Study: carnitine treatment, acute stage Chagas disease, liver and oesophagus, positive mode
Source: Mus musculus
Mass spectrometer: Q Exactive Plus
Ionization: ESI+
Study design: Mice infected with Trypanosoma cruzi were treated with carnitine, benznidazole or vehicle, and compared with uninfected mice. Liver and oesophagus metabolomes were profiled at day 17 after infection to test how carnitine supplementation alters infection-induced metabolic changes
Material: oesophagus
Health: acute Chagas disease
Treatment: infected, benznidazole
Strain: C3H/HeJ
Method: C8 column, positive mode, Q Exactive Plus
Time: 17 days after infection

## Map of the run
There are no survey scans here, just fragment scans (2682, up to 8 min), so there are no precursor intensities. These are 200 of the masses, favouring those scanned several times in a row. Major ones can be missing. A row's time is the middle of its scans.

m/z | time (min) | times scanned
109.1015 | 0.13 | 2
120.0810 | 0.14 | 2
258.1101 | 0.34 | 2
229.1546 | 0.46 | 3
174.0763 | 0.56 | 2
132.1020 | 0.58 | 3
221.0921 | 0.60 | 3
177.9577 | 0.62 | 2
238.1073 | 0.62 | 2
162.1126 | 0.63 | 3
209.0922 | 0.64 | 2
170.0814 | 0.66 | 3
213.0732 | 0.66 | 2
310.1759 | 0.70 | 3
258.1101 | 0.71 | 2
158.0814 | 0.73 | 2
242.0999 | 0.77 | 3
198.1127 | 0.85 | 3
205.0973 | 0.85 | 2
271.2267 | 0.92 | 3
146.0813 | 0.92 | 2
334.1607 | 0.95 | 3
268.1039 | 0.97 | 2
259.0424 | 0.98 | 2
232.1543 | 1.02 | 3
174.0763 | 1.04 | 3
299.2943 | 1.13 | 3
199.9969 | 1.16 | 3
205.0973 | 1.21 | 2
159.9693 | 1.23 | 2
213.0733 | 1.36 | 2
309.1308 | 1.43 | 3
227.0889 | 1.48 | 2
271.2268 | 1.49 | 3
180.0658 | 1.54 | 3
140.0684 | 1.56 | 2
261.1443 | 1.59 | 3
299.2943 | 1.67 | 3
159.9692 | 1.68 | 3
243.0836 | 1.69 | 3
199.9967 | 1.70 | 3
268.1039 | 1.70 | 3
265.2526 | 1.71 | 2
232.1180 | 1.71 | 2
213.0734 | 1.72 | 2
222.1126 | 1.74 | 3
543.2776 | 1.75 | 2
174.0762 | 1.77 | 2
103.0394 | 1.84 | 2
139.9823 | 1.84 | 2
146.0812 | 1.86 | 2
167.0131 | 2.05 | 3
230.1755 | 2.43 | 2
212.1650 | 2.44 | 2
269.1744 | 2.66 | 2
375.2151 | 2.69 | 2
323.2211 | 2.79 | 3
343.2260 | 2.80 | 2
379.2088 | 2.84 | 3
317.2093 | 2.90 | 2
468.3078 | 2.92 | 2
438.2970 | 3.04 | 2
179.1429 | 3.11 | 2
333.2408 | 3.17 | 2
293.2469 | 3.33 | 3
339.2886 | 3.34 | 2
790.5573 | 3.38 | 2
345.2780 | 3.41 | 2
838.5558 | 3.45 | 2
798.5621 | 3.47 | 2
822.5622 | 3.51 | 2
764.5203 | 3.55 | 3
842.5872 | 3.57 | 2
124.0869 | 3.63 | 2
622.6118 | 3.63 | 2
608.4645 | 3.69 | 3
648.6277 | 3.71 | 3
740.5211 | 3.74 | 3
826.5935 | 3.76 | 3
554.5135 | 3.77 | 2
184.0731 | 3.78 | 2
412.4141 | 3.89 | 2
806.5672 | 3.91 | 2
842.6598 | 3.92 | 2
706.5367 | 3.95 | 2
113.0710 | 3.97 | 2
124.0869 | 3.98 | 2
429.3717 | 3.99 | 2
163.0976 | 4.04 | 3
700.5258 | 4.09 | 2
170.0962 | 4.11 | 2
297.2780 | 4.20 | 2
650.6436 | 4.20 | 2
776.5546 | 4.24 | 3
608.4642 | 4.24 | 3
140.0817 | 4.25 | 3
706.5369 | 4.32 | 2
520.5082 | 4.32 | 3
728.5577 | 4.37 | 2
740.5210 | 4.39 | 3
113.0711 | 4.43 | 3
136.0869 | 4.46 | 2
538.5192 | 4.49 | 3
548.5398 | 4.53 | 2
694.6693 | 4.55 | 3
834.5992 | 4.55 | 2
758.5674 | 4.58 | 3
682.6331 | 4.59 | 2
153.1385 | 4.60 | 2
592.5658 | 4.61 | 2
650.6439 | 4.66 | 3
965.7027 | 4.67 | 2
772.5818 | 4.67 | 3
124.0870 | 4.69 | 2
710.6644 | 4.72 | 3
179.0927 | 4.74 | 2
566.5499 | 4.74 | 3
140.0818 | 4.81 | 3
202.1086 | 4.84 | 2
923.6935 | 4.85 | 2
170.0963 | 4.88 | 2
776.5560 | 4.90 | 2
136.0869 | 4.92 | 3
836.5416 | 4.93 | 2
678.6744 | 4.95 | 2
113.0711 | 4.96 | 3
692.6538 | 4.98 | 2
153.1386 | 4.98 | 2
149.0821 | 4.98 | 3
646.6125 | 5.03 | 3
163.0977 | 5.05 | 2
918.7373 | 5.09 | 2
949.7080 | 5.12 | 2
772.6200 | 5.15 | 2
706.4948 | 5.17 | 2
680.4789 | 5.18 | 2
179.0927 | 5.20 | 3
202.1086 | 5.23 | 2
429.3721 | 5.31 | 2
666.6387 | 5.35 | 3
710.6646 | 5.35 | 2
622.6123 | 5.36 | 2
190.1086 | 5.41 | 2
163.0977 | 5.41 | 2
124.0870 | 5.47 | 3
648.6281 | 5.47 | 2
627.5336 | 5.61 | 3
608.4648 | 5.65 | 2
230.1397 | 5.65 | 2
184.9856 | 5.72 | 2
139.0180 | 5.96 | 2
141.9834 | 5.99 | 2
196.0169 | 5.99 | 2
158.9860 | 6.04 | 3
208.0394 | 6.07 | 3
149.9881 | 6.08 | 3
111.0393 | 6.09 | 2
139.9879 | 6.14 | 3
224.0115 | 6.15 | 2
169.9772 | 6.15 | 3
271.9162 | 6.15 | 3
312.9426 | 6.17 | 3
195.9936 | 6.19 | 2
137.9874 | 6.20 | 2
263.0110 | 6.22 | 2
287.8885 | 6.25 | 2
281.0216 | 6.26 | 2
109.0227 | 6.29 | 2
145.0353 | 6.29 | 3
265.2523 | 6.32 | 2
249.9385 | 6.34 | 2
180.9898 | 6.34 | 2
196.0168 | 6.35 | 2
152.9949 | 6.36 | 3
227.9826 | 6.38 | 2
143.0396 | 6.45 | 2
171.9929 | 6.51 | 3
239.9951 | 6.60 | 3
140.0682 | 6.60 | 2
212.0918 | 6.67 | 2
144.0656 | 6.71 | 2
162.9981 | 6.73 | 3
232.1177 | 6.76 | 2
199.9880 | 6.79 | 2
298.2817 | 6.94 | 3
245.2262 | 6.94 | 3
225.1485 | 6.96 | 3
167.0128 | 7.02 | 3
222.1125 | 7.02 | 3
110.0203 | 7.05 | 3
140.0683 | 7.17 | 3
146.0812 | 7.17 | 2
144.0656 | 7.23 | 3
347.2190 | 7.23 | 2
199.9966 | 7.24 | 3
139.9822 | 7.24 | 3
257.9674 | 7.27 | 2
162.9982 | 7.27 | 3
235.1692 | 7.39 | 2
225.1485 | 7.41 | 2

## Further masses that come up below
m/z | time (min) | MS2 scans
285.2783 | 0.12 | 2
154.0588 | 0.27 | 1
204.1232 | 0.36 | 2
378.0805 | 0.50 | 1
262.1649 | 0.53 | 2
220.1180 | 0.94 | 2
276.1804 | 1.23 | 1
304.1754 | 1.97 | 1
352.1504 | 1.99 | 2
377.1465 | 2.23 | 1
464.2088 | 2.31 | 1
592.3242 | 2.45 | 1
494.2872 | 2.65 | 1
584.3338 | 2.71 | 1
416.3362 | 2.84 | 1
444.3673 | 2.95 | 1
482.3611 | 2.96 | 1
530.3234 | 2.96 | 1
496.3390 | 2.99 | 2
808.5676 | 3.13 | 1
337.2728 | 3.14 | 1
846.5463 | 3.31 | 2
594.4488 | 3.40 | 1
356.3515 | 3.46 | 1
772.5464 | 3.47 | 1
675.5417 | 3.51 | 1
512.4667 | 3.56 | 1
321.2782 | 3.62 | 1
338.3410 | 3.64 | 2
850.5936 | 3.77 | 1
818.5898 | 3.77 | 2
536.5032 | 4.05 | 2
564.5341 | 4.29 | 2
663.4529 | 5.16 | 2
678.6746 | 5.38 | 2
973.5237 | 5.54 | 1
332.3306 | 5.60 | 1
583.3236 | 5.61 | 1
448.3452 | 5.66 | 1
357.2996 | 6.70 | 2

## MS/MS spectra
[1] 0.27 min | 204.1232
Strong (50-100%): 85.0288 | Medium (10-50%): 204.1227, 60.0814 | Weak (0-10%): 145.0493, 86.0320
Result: Level 2: Acetylcarnitine | C9H18NO4 | [M]+ | CC(=O)OC(CC(=O)O)C[N+](C)(C)C In shorthand, CAR 2:0. Class: Lipids and lipid-like molecules / Fatty Acyls.
Fragment ions:
204.1227 C9H18NO4+ (precursor)
145.0493 C6H9O4+ loss of C3H9N
85.0288 C4H5O2+ acylcarnitine marker
60.0814 C3H10N+ protonated trimethylamine

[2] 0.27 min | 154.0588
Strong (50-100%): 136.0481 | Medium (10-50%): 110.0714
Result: Likely Creatine, CN(CC(=O)O)C(=N)N (C4H9N3O2, [M+Na]+). Class: Carboxylic acids and derivatives. This ion alone may not settle the call.
Fragment ions:
136.0481 C4H7N3NaO+ loss of H2O

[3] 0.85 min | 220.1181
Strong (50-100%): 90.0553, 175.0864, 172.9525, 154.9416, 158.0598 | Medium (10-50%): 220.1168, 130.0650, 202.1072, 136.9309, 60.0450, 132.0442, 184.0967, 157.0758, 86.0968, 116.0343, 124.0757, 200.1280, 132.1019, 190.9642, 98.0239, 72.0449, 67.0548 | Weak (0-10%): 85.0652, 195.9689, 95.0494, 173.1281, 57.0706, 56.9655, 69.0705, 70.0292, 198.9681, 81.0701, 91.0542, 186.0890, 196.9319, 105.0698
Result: [M+H]+ of C9H17NO5; best candidate, uncertain: pantothenic acid, CC(C)(CO)C(O)C(=O)NCCC(=O)O.

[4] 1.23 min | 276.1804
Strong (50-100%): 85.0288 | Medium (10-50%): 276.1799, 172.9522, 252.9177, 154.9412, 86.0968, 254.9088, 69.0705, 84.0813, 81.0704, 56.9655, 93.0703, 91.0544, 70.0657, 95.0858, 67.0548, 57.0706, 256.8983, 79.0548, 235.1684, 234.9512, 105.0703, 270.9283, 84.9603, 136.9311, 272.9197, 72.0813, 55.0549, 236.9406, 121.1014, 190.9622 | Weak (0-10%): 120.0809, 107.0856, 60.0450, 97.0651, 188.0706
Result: acylcarnitine; CAR 6:0;O; C13H25NO5; [M+H]+.
Fragment ions:
276.1799 C13H26NO5+ (precursor)
121.1014 C9H13+
120.0809 C8H10N+
107.0856 C8H11+
105.0703 C8H9+
97.0651 C6H9O+
95.0858 C7H11+
93.0703 C7H9+
91.0544 C7H7+
86.0968 C5H12N+
85.0288 C4H5O2+
84.0813 C5H10N+
81.0704 C6H9+
79.0548 C6H7+
72.0813 C4H10N+
70.0657 C4H8N+
69.0705 C5H9+
67.0548 C5H7+
60.0450 C2H6NO+
57.0706 C4H9+
55.0549 C4H7+

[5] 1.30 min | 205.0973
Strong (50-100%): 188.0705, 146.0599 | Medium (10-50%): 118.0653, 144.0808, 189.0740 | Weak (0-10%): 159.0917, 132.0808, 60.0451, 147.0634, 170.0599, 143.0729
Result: Tryptophan, C11H12N2O2, [M+H]+, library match (level 2). SMILES NC(Cc1c[nH]c2ccccc12)C(=O)O Could also be O=C(O)CNCc1c[nH]c2ccccc12. Class: Indoles and derivatives.
Fragment ions:
188.0705 C11H10NO2+ loss of NH3
170.0599 C11H8NO+ loss of H2O + NH3
159.0917 C10H11N2+ loss of CH2O2
146.0599 C9H8NO+ loss of C2H5NO
144.0808 C10H10N+ loss of CH3NO2
132.0808 C9H10N+ loss of C2H3NO2
118.0653 C8H8N+ loss of C3H5NO2

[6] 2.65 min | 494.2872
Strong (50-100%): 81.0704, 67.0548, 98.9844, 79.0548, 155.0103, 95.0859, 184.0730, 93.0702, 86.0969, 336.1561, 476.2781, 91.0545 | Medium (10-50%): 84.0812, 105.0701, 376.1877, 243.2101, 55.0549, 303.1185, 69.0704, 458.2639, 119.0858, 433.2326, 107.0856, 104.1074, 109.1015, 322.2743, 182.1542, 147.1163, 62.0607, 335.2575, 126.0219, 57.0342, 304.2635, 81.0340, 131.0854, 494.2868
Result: Tentatively the lipid LPE 18:2;O (C23H44NO8P, [M+H]+).
Fragment ions:
494.2868 C23H45NO8P+ (precursor)
476.2781 C23H43NO7P+ loss of H2O
376.1877 C17H31NO6P+
336.1561 C14H27NO6P+
335.2575 C21H35O3+
322.2743 C20H36NO2+
304.2635 C20H34NO+
243.2101 C18H27+
184.0730 C5H15NO4P+
182.1542 C11H20NO+
155.0103 C3H8O5P+
147.1163 C11H15+
131.0854 C10H11+
119.0858 C9H11+
109.1015 C8H13+
107.0856 C8H11+
105.0701 C8H9+
104.1074 C5H14NO+
98.9844 H4O4P+
95.0859 C7H11+
93.0702 C7H9+
91.0545 C7H7+
86.0969 C5H12N+
84.0812 C5H10N+
81.0704 C6H9+
81.0340 C5H5O+
79.0548 C6H7+
69.0704 C5H9+
67.0548 C5H7+
62.0607 C2H8NO+
57.0342 C3H5O+
55.0549 C4H7+

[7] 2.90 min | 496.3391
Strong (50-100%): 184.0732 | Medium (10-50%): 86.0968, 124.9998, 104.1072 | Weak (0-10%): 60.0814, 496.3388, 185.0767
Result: LPC 16:0, C24H50NO7P, [M+H]+; lysophosphatidylcholine by its class-specific fragments.
Fragment ions:
496.3388 C24H51NO7P+ (precursor)
184.0732 C5H15NO4P+
124.9998 C2H6O4P+
104.1072 C5H14NO+
86.0968 C5H12N+
60.0814 C3H10N+

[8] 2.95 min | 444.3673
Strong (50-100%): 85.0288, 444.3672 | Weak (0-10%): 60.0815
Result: Level 3: CAR 18:0;O | C25H49NO5 | [M+H]+.
Fragment ions:
444.3672 C25H50NO5+ (precursor)
85.0288 C4H5O2+
60.0815 C3H10N+

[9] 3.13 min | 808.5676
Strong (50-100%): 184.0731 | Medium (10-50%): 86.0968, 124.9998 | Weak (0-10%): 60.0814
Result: [M+H]+ of C42H82NO11P; a weak lead is CCCCCCCCCCCCCCCC(=O)OCC(COP(=O)([O-])OCC[N+](C)(C)C)OC(=O)CCCCCCCC1OOC(CCCCCCCC)O1 or something close to it. Class: Glycerophospholipids.
Ranked candidates for C42H82NO11P [M+H]+:
CCCCCCCCCCCCCCCC(=O)OCC(COP(=O)([O-])OCC[N+](C)(C)C)OC(=O)CCCCCCCC1OOC(CCCCCCCC)O1 0.32
something else 0.68
Fragment ions:
184.0731 C5H15NO4P+
124.9998 C2H6O4P+
86.0968 C5H12N+
60.0814 C3H10N+

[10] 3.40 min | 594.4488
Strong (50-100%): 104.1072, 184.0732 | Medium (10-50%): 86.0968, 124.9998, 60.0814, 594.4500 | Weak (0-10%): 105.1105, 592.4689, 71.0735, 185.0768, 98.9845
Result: Level 3: LPC 23:0 | C31H64NO7P | [M+H]+.
Fragment ions:
594.4500 C31H65NO7P+ (precursor)
184.0732 C5H15NO4P+
124.9998 C2H6O4P+
104.1072 C5H14NO+
98.9845 H4O4P+
86.0968 C5H12N+
60.0814 C3H10N+

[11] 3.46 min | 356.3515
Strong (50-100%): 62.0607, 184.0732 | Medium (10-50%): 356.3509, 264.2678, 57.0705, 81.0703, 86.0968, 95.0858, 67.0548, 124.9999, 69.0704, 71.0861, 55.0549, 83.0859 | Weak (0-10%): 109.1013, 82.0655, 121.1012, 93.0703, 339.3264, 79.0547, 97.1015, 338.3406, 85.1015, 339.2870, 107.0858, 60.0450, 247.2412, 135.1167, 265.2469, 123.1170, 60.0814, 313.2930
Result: N-acylethanolamine; NAE 20:0; C22H45NO2; [M+H]+.
Fragment ions:
356.3509 C22H46NO2+ (precursor)
339.3264 C22H43O2+ loss of NH3
135.1167 C10H15+
123.1170 C9H15+
121.1012 C9H13+
109.1013 C8H13+
107.0858 C8H11+
97.1015 C7H13+
95.0858 C7H11+
93.0703 C7H9+
85.1015 C6H13+
83.0859 C6H11+
82.0655 C5H8N+
81.0703 C6H9+
79.0547 C6H7+
71.0861 C5H11+
69.0704 C5H9+
67.0548 C5H7+
62.0607 C2H8NO+
60.0450 C2H6NO+
57.0705 C4H9+
55.0549 C4H7+

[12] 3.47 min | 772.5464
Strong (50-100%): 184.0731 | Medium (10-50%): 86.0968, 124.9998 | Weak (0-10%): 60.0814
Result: Likely the lipid PC 34:3;O (C42H78NO9P, [M+H]+).
Fragment ions:
184.0731 C5H15NO4P+
124.9998 C2H6O4P+
86.0968 C5H12N+
60.0814 C3H10N+

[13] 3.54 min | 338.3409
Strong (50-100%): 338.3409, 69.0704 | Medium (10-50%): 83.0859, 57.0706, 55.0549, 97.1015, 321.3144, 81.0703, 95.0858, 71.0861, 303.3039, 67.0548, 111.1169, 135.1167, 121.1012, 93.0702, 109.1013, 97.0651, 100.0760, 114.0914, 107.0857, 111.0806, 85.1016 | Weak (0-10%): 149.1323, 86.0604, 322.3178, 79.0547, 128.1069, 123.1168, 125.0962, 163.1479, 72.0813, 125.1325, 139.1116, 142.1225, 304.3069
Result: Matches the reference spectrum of FA 22:1 amide: C22H43NO, ion [M+H]+. (fatty acid amide).
Fragment ions:
338.3409 C22H44NO+ (precursor)
321.3144 C22H41O+ loss of NH3
303.3039 C22H39+ loss of H2O + NH3
163.1479 C12H19+
149.1323 C11H17+
142.1225 C8H16NO+
139.1116 C9H15O+
135.1167 C10H15+
128.1069 C7H14NO+
125.1325 C9H17+
125.0962 C8H13O+
123.1168 C9H15+
121.1012 C9H13+
114.0914 C6H12NO+
111.1169 C8H15+
111.0806 C7H11O+
109.1013 C8H13+
107.0857 C8H11+
100.0760 C5H10NO+
97.1015 C7H13+
97.0651 C6H9O+
95.0858 C7H11+
93.0702 C7H9+
86.0604 C4H8NO+
85.1016 C6H13+
83.0859 C6H11+
81.0703 C6H9+
79.0547 C6H7+
71.0861 C5H11+
69.0704 C5H9+
67.0548 C5H7+
57.0706 C4H9+
55.0549 C4H7+

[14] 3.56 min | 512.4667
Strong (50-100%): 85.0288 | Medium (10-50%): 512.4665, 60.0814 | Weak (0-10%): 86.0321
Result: Lipid: CAR 24:0 (C31H61NO4, [M+H]+).
Fragment ions:
512.4665 C31H62NO4+ (precursor)
85.0288 C4H5O2+
60.0814 C3H10N+

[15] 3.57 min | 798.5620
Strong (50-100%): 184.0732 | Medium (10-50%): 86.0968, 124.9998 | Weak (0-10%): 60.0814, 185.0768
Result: Lipid PC 36:4;O (C44H80NO9P, [M+H]+); chains and positions are not fixed.
Fragment ions:
184.0732 C5H15NO4P+
124.9998 C2H6O4P+
86.0968 C5H12N+
60.0814 C3H10N+

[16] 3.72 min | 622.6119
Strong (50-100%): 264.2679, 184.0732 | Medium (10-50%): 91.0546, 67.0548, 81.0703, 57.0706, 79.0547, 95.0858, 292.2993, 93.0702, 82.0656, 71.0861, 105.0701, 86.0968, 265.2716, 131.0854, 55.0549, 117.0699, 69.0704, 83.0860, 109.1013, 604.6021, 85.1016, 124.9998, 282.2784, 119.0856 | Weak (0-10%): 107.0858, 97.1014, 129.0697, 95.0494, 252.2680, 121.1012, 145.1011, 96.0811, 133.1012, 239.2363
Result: Lipid: Cer 18:1;O2/22:0 (C40H79NO3, [M+H]+). Double-bond positions are not determined.
Fragment ions:
604.6021 C40H78NO2+ loss of H2O
292.2993 C20H38N+
282.2784 C18H36NO+
264.2679 C18H34N+
252.2680 C17H34N+
239.2363 C16H31O+
145.1011 C11H13+
133.1012 C10H13+
131.0854 C10H11+
129.0697 C10H9+
121.1012 C9H13+
119.0856 C9H11+
117.0699 C9H9+
109.1013 C8H13+
107.0858 C8H11+
105.0701 C8H9+
97.1014 C7H13+
96.0811 C6H10N+
95.0858 C7H11+
95.0494 C6H7O+
93.0702 C7H9+
91.0546 C7H7+
85.1016 C6H13+
83.0860 C6H11+
82.0656 C5H8N+
81.0703 C6H9+
79.0547 C6H7+
71.0861 C5H11+
69.0704 C5H9+
67.0548 C5H7+
57.0706 C4H9+
55.0549 C4H7+

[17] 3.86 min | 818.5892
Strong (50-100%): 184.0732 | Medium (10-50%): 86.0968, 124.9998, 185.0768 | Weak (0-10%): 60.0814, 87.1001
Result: Tentatively the lipid PC 36:2;O2 (C44H84NO10P, [M+H]+).
Fragment ions:
184.0732 C5H15NO4P+
124.9998 C2H6O4P+
86.0968 C5H12N+
60.0814 C3H10N+

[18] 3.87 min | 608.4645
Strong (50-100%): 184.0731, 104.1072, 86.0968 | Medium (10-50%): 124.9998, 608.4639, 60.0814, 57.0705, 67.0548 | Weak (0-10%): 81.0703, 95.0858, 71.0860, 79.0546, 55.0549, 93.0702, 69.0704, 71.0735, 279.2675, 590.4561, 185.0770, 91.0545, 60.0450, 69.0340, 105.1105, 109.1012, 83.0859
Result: Level 3: LPC 24:0 | C32H66NO7P | [M+H]+.
Fragment ions:
608.4639 C32H67NO7P+ (precursor)
590.4561 C32H65NO6P+ loss of H2O
279.2675 C19H35O+
184.0731 C5H15NO4P+
124.9998 C2H6O4P+
109.1012 C8H13+
104.1072 C5H14NO+
95.0858 C7H11+
93.0702 C7H9+
91.0545 C7H7+
86.0968 C5H12N+
83.0859 C6H11+
81.0703 C6H9+
79.0546 C6H7+
71.0860 C5H11+
69.0704 C5H9+
69.0340 C4H5O+
67.0548 C5H7+
60.0814 C3H10N+
60.0450 C2H6NO+
57.0705 C4H9+
55.0549 C4H7+

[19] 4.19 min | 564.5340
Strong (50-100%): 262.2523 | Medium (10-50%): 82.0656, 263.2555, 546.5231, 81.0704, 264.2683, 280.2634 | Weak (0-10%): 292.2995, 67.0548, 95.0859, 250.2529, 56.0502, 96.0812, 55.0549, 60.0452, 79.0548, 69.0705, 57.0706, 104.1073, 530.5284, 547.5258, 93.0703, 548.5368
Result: Tentatively the lipid Cer 36:2;O2 (C36H69NO3, [M+H]+).
Fragment ions:
546.5231 C36H68NO2+ loss of H2O
292.2995 C20H38N+
280.2634 C18H34NO+
264.2683 C18H34N+
262.2523 C18H32N+
250.2529 C17H32N+
104.1073 C5H14NO+
96.0812 C6H10N+
95.0859 C7H11+
93.0703 C7H9+
82.0656 C5H8N+
81.0704 C6H9+
79.0548 C6H7+
69.0705 C5H9+
67.0548 C5H7+
60.0452 C2H6NO+
57.0706 C4H9+
56.0502 C3H6N+
55.0549 C4H7+

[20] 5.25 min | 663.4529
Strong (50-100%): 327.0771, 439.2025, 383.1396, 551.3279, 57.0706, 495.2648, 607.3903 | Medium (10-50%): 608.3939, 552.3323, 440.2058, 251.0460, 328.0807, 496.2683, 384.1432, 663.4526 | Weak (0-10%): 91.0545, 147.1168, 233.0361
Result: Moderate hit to Tris(2,4-di-tert-butylphenyl)phosphate, CC(C)(C)c1ccc(OP(=O)(Oc2ccc(C(C)(C)C)cc2C(C)(C)C)Oc2ccc(C(C)(C)C)cc2C(C)(C)C)c(C(C)(C)C)c1; C42H63O4P as [M+H]+. The formula is firmer than the structure. Compound class: Organic phosphoric acids and derivatives.
Fragment ions:
663.4526 C42H64O4P+ (precursor)
607.3903 C38H56O4P+ loss of C4H8
551.3279 C34H48O4P+
495.2648 C30H40O4P+
439.2025 C26H32O4P+
383.1396 C22H24O4P+
327.0771 C18H16O4P+

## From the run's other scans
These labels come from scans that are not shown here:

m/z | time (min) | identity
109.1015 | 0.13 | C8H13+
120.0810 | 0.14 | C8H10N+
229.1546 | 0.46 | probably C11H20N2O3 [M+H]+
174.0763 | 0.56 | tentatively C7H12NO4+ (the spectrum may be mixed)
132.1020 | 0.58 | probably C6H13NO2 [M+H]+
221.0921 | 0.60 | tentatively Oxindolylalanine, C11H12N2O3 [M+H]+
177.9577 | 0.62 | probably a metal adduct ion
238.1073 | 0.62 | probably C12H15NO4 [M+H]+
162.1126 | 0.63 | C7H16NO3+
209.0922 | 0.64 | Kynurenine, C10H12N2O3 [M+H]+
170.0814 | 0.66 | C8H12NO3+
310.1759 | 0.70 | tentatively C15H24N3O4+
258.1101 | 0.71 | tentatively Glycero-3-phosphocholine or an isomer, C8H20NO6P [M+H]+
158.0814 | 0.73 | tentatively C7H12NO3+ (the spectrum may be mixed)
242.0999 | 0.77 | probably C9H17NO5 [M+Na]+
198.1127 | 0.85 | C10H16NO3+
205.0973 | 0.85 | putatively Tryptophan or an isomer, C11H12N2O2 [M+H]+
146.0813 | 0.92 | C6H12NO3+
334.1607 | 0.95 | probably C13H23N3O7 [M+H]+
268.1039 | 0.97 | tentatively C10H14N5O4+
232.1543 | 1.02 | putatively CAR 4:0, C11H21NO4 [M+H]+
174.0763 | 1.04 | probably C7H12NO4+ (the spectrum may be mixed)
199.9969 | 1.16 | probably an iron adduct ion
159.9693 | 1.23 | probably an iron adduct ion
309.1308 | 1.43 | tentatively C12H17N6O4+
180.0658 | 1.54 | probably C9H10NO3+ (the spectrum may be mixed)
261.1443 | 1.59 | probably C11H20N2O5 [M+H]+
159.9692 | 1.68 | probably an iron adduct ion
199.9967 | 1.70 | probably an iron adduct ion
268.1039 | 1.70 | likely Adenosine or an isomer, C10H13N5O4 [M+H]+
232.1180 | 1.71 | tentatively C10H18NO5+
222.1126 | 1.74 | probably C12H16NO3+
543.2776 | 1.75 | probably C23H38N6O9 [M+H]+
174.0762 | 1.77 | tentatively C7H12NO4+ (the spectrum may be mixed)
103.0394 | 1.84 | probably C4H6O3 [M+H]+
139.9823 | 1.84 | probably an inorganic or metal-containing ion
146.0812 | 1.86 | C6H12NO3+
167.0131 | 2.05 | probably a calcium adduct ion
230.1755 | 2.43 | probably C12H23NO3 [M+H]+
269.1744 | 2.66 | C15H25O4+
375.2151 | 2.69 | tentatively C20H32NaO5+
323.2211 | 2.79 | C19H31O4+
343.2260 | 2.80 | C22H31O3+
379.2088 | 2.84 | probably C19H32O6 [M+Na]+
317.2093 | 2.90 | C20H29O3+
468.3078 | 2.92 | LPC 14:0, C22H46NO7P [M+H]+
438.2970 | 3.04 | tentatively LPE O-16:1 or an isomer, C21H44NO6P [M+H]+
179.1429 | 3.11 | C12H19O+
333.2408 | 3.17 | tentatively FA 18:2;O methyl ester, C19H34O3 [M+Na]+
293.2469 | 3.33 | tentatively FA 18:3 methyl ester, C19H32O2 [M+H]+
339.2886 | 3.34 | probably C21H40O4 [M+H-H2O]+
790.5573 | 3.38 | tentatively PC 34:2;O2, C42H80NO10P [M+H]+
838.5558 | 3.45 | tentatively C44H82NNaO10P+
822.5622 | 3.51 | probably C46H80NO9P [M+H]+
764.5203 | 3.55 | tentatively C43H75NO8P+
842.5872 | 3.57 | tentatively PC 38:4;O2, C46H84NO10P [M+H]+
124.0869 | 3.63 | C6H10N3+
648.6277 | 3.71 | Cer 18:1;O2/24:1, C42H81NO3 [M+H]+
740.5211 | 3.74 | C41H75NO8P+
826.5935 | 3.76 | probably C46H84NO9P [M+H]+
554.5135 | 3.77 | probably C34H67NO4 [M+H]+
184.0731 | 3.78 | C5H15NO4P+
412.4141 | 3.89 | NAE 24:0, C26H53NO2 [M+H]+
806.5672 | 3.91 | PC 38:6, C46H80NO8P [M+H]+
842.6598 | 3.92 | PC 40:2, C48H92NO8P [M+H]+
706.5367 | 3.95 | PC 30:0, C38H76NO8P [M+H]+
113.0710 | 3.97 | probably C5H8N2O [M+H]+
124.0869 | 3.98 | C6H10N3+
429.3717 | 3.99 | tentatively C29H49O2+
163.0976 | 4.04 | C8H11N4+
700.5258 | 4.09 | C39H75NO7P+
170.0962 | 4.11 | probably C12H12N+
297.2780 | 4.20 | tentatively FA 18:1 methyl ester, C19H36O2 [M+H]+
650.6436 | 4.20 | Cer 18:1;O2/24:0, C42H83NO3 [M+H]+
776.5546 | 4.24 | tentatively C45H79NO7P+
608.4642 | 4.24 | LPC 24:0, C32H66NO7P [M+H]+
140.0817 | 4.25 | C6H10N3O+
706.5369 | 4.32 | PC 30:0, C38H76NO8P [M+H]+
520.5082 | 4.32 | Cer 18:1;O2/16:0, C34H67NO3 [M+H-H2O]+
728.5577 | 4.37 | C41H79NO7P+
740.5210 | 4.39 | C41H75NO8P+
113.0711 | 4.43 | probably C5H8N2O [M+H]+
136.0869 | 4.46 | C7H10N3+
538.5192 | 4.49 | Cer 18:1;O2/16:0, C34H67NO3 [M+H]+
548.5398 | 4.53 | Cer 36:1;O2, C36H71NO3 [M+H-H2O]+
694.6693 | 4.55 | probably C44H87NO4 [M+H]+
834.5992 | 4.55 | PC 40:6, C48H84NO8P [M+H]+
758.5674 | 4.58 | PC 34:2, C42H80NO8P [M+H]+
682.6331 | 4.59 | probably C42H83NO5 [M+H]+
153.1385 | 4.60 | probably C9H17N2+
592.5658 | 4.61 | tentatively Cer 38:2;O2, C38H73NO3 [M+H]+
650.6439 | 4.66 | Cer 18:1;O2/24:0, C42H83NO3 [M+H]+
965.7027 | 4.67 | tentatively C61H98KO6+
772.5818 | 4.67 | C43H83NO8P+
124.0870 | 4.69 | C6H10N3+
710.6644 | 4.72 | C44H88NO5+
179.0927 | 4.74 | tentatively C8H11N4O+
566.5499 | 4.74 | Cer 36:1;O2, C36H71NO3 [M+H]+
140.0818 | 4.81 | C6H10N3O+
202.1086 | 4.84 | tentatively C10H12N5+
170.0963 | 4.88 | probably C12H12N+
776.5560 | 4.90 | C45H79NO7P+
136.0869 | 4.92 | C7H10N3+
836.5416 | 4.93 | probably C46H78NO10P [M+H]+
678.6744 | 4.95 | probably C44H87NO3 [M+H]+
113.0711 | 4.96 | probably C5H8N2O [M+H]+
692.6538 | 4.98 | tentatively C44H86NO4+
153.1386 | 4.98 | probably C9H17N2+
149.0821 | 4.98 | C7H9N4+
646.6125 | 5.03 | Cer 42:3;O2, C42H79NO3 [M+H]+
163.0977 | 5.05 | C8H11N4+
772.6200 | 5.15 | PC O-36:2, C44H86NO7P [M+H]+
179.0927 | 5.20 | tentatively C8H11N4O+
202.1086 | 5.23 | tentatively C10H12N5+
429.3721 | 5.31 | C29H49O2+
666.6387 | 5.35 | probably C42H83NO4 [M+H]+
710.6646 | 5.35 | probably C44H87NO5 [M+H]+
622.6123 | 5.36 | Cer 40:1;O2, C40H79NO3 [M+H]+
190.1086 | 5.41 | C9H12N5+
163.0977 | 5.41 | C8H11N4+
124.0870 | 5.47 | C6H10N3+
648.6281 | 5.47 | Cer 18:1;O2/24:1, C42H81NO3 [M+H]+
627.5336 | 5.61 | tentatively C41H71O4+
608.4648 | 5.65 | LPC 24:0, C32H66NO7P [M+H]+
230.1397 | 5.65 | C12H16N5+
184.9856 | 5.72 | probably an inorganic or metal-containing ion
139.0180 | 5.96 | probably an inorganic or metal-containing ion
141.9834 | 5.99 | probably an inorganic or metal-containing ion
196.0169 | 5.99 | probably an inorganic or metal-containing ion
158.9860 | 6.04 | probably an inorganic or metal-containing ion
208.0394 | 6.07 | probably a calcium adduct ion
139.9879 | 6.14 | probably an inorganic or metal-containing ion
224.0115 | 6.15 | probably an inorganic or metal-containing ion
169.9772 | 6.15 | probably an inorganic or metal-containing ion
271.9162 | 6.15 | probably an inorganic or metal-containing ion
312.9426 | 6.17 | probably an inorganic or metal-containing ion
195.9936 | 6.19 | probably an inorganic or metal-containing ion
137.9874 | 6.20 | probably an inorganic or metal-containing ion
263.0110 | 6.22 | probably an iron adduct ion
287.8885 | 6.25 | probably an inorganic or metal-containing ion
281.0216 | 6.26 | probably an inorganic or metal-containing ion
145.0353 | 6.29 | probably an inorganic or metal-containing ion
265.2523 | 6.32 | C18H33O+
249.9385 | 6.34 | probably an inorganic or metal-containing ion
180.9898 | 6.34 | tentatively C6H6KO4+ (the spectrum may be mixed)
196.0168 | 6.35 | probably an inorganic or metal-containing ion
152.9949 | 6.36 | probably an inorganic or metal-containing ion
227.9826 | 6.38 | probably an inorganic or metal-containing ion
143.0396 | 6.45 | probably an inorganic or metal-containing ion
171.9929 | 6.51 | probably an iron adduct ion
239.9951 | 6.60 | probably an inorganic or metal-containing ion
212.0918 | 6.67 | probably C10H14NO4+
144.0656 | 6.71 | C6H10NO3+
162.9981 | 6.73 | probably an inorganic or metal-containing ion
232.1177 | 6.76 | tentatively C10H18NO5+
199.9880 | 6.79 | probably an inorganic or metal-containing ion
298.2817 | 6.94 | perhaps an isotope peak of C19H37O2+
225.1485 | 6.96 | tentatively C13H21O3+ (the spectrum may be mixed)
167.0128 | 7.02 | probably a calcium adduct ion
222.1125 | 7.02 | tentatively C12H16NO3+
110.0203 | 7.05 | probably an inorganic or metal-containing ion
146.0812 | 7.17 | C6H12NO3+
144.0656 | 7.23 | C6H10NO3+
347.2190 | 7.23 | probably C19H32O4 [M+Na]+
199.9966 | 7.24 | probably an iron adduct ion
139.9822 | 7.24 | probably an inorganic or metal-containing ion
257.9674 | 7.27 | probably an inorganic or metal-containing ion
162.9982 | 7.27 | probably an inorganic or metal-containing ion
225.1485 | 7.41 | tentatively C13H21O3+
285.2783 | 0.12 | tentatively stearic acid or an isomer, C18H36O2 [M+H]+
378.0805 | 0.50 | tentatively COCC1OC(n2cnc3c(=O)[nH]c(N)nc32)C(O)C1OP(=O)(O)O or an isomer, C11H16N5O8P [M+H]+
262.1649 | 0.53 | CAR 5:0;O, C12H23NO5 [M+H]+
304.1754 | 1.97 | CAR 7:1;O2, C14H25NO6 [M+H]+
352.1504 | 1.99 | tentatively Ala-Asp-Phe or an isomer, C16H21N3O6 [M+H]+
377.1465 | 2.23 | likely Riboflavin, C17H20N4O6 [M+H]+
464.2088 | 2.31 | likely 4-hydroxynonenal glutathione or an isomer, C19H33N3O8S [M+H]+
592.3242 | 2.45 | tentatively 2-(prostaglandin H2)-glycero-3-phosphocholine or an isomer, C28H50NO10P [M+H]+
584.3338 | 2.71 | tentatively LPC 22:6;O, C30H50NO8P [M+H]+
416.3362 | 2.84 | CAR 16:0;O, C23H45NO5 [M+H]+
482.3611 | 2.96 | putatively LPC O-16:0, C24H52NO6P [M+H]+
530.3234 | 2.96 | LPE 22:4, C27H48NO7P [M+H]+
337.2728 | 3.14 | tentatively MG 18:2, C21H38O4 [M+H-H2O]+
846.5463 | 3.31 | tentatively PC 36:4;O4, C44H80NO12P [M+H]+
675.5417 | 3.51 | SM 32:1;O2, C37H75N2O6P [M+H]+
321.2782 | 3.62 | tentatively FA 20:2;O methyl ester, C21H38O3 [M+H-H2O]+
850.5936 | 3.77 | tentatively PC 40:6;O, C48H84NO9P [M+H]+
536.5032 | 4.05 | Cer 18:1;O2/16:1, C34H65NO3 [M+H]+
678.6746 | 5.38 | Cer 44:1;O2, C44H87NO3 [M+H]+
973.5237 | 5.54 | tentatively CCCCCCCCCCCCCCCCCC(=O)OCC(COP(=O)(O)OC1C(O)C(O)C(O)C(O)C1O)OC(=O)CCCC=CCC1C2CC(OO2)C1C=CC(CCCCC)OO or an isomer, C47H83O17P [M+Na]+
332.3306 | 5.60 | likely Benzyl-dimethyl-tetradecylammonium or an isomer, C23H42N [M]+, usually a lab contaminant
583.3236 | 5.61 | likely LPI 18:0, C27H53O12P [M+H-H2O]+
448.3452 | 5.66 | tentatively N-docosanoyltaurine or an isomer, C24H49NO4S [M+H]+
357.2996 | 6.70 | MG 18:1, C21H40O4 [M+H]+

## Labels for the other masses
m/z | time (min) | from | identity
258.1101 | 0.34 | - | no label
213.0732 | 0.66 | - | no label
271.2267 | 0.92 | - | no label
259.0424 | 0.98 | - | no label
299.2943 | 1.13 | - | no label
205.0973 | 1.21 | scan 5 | putatively Tryptophan or an isomer, C11H12N2O2 [M+H]+
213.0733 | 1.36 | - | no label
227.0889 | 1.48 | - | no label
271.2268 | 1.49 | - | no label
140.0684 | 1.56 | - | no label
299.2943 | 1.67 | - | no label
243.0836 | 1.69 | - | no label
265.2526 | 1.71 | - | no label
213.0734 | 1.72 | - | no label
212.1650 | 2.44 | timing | probably [M+H-H2O]+ of the molecule that gives 230.1755 (C12H23NO3)
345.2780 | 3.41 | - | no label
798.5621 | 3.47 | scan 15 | PC 36:4;O, C44H80NO9P [M+H]+
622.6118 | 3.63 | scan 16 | Cer 18:1;O2/22:0, C40H79NO3 [M+H]+
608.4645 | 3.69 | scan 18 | LPC 24:0, C32H66NO7P [M+H]+
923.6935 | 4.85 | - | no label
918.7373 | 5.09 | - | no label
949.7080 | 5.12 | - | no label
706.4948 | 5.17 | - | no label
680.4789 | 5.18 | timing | probably [M+NH4]+ of the molecule that gives 663.4529 (tentatively Tris(2,4-di-tert-butylphenyl)phosphate or an isomer), usually a lab contaminant
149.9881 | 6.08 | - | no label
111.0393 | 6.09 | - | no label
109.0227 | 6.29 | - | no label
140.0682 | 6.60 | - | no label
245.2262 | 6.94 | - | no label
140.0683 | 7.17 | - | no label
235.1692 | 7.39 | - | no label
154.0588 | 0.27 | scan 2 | likely Creatine, C4H9N3O2 [M+Na]+
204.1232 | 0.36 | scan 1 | putatively Acetylcarnitine, C9H18NO4 [M]+
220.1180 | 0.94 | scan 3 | tentatively pantothenic acid, C9H17NO5 [M+H]+
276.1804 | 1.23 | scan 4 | CAR 6:0;O, C13H25NO5 [M+H]+
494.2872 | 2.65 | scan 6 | tentatively LPE 18:2;O, C23H44NO8P [M+H]+
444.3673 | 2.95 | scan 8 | CAR 18:0;O, C25H49NO5 [M+H]+
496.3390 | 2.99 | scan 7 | LPC 16:0, C24H50NO7P [M+H]+
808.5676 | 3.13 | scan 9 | tentatively CCCCCCCCCCCCCCCC(=O)OCC(COP(=O)([O-])OCC[N+](C)(C)C)OC(=O)CCCCCCCC1OOC(CCCCCCCC)O1 or an isomer, C42H82NO11P [M+H]+
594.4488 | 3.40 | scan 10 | LPC 23:0, C31H64NO7P [M+H]+
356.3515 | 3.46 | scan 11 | NAE 20:0, C22H45NO2 [M+H]+
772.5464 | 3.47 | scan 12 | likely PC 34:3;O, C42H78NO9P [M+H]+
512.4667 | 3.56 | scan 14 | CAR 24:0, C31H61NO4 [M+H]+
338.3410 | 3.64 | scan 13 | putatively FA 22:1 amide, C22H43NO [M+H]+, usually a lab contaminant
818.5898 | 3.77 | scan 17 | tentatively PC 36:2;O2, C44H84NO10P [M+H]+
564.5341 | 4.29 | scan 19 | tentatively Cer 36:2;O2, C36H69NO3 [M+H]+
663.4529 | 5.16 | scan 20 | tentatively Tris(2,4-di-tert-butylphenyl)phosphate or an isomer, C42H63O4P [M+H]+, usually a lab contaminant

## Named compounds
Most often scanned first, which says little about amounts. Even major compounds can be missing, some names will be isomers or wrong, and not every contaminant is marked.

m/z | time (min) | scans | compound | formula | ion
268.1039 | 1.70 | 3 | likely Adenosine or an isomer | C10H13N5O4 | [M+H]+
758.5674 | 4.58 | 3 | PC 34:2 | C42H80NO8P | [M+H]+
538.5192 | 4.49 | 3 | Cer 18:1;O2/16:0 | C34H67NO3 | [M+H]+
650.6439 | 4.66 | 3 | Cer 18:1;O2/24:0 | C42H83NO3 | [M+H]+
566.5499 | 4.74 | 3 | Cer 36:1;O2 | C36H71NO3 | [M+H]+
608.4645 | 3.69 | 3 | LPC 24:0 | C32H66NO7P | [M+H]+
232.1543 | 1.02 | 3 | putatively CAR 4:0 | C11H21NO4 | [M+H]+
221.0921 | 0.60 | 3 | tentatively Oxindolylalanine | C11H12N2O3 | [M+H]+
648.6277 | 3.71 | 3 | Cer 18:1;O2/24:1 | C42H81NO3 | [M+H]+
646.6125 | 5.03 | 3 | Cer 42:3;O2 | C42H79NO3 | [M+H]+
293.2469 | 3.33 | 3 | tentatively FA 18:3 methyl ester | C19H32O2 | [M+H]+
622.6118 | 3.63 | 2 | Cer 18:1;O2/22:0 | C40H79NO3 | [M+H]+
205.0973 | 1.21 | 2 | putatively Tryptophan or an isomer | C11H12N2O2 | [M+H]+
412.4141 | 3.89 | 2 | NAE 24:0 | C26H53NO2 | [M+H]+
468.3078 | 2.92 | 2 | LPC 14:0 | C22H46NO7P | [M+H]+
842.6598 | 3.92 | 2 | PC 40:2 | C48H92NO8P | [M+H]+
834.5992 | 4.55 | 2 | PC 40:6 | C48H84NO8P | [M+H]+
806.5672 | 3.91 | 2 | PC 38:6 | C46H80NO8P | [M+H]+
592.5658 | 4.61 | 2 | tentatively Cer 38:2;O2 | C38H73NO3 | [M+H]+
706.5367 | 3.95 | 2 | PC 30:0 | C38H76NO8P | [M+H]+
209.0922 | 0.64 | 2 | Kynurenine | C10H12N2O3 | [M+H]+
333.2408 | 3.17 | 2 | tentatively FA 18:2;O methyl ester | C19H34O3 | [M+Na]+
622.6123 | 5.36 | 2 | Cer 40:1;O2 | C40H79NO3 | [M+H]+
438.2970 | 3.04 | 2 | tentatively LPE O-16:1 or an isomer | C21H44NO6P | [M+H]+
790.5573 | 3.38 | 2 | tentatively PC 34:2;O2 | C42H80NO10P | [M+H]+
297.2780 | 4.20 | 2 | tentatively FA 18:1 methyl ester | C19H36O2 | [M+H]+
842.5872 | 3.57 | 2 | tentatively PC 38:4;O2 | C46H84NO10P | [M+H]+
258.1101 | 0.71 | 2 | tentatively Glycero-3-phosphocholine or an isomer | C8H20NO6P | [M+H]+
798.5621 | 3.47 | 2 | PC 36:4;O | C44H80NO9P | [M+H]+
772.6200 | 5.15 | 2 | PC O-36:2 | C44H86NO7P | [M+H]+
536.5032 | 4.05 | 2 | Cer 18:1;O2/16:1 | C34H65NO3 | [M+H]+
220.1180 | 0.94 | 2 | tentatively pantothenic acid | C9H17NO5 | [M+H]+
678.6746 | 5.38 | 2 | Cer 44:1;O2 | C44H87NO3 | [M+H]+
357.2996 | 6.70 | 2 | MG 18:1 | C21H40O4 | [M+H]+
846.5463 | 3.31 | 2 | tentatively PC 36:4;O4 | C44H80NO12P | [M+H]+
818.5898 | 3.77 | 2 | tentatively PC 36:2;O2 | C44H84NO10P | [M+H]+
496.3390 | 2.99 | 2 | LPC 16:0 | C24H50NO7P | [M+H]+
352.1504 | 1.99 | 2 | tentatively Ala-Asp-Phe or an isomer | C16H21N3O6 | [M+H]+
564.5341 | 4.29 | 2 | tentatively Cer 36:2;O2 | C36H69NO3 | [M+H]+
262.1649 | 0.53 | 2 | CAR 5:0;O | C12H23NO5 | [M+H]+
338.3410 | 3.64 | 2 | putatively FA 22:1 amide, usually a lab contaminant | C22H43NO | [M+H]+
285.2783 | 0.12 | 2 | tentatively stearic acid or an isomer | C18H36O2 | [M+H]+
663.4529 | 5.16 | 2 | tentatively Tris(2,4-di-tert-butylphenyl)phosphate or an isomer, usually a lab contaminant | C42H63O4P | [M+H]+
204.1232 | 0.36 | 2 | putatively Acetylcarnitine | C9H18NO4 | [M]+
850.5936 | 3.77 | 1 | tentatively PC 40:6;O | C48H84NO9P | [M+H]+
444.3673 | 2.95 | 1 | CAR 18:0;O | C25H49NO5 | [M+H]+
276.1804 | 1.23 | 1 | CAR 6:0;O | C13H25NO5 | [M+H]+
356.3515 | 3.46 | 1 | NAE 20:0 | C22H45NO2 | [M+H]+
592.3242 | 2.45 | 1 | tentatively 2-(prostaglandin H2)-glycero-3-phosphocholine or an isomer | C28H50NO10P | [M+H]+
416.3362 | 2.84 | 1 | CAR 16:0;O | C23H45NO5 | [M+H]+
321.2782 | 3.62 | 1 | tentatively FA 20:2;O methyl ester | C21H38O3 | [M+H-H2O]+
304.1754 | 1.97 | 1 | CAR 7:1;O2 | C14H25NO6 | [M+H]+
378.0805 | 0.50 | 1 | tentatively COCC1OC(n2cnc3c(=O)[nH]c(N)nc32)C(O)C1OP(=O)(O)O or an isomer | C11H16N5O8P | [M+H]+
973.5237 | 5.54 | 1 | tentatively CCCCCCCCCCCCCCCCCC(=O)OCC(COP(=O)(O)OC1C(O)C(O)C(O)C(O)C1O)OC(=O)CCCC=CCC1C2CC(OO2)C1C=CC(CCCCC)OO or an isomer | C47H83O17P | [M+Na]+
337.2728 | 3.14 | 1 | tentatively MG 18:2 | C21H38O4 | [M+H-H2O]+
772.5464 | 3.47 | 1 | likely PC 34:3;O | C42H78NO9P | [M+H]+
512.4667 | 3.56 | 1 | CAR 24:0 | C31H61NO4 | [M+H]+
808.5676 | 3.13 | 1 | tentatively CCCCCCCCCCCCCCCC(=O)OCC(COP(=O)([O-])OCC[N+](C)(C)C)OC(=O)CCCCCCCC1OOC(CCCCCCCC)O1 or an isomer | C42H82NO11P | [M+H]+
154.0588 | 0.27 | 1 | likely Creatine | C4H9N3O2 | [M+Na]+
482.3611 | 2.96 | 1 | putatively LPC O-16:0 | C24H52NO6P | [M+H]+
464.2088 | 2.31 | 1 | likely 4-hydroxynonenal glutathione or an isomer | C19H33N3O8S | [M+H]+
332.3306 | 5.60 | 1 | likely Benzyl-dimethyl-tetradecylammonium or an isomer, usually a lab contaminant | C23H42N | [M]+
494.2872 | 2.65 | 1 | tentatively LPE 18:2;O | C23H44NO8P | [M+H]+
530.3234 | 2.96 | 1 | LPE 22:4 | C27H48NO7P | [M+H]+
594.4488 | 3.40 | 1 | LPC 23:0 | C31H64NO7P | [M+H]+
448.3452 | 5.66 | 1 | tentatively N-docosanoyltaurine or an isomer | C24H49NO4S | [M+H]+
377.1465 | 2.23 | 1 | likely Riboflavin | C17H20N4O6 | [M+H]+
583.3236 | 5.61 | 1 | likely LPI 18:0 | C27H53O12P | [M+H-H2O]+
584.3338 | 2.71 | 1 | tentatively LPC 22:6;O | C30H50NO8P | [M+H]+
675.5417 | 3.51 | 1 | SM 32:1;O2 | C37H75N2O6P | [M+H]+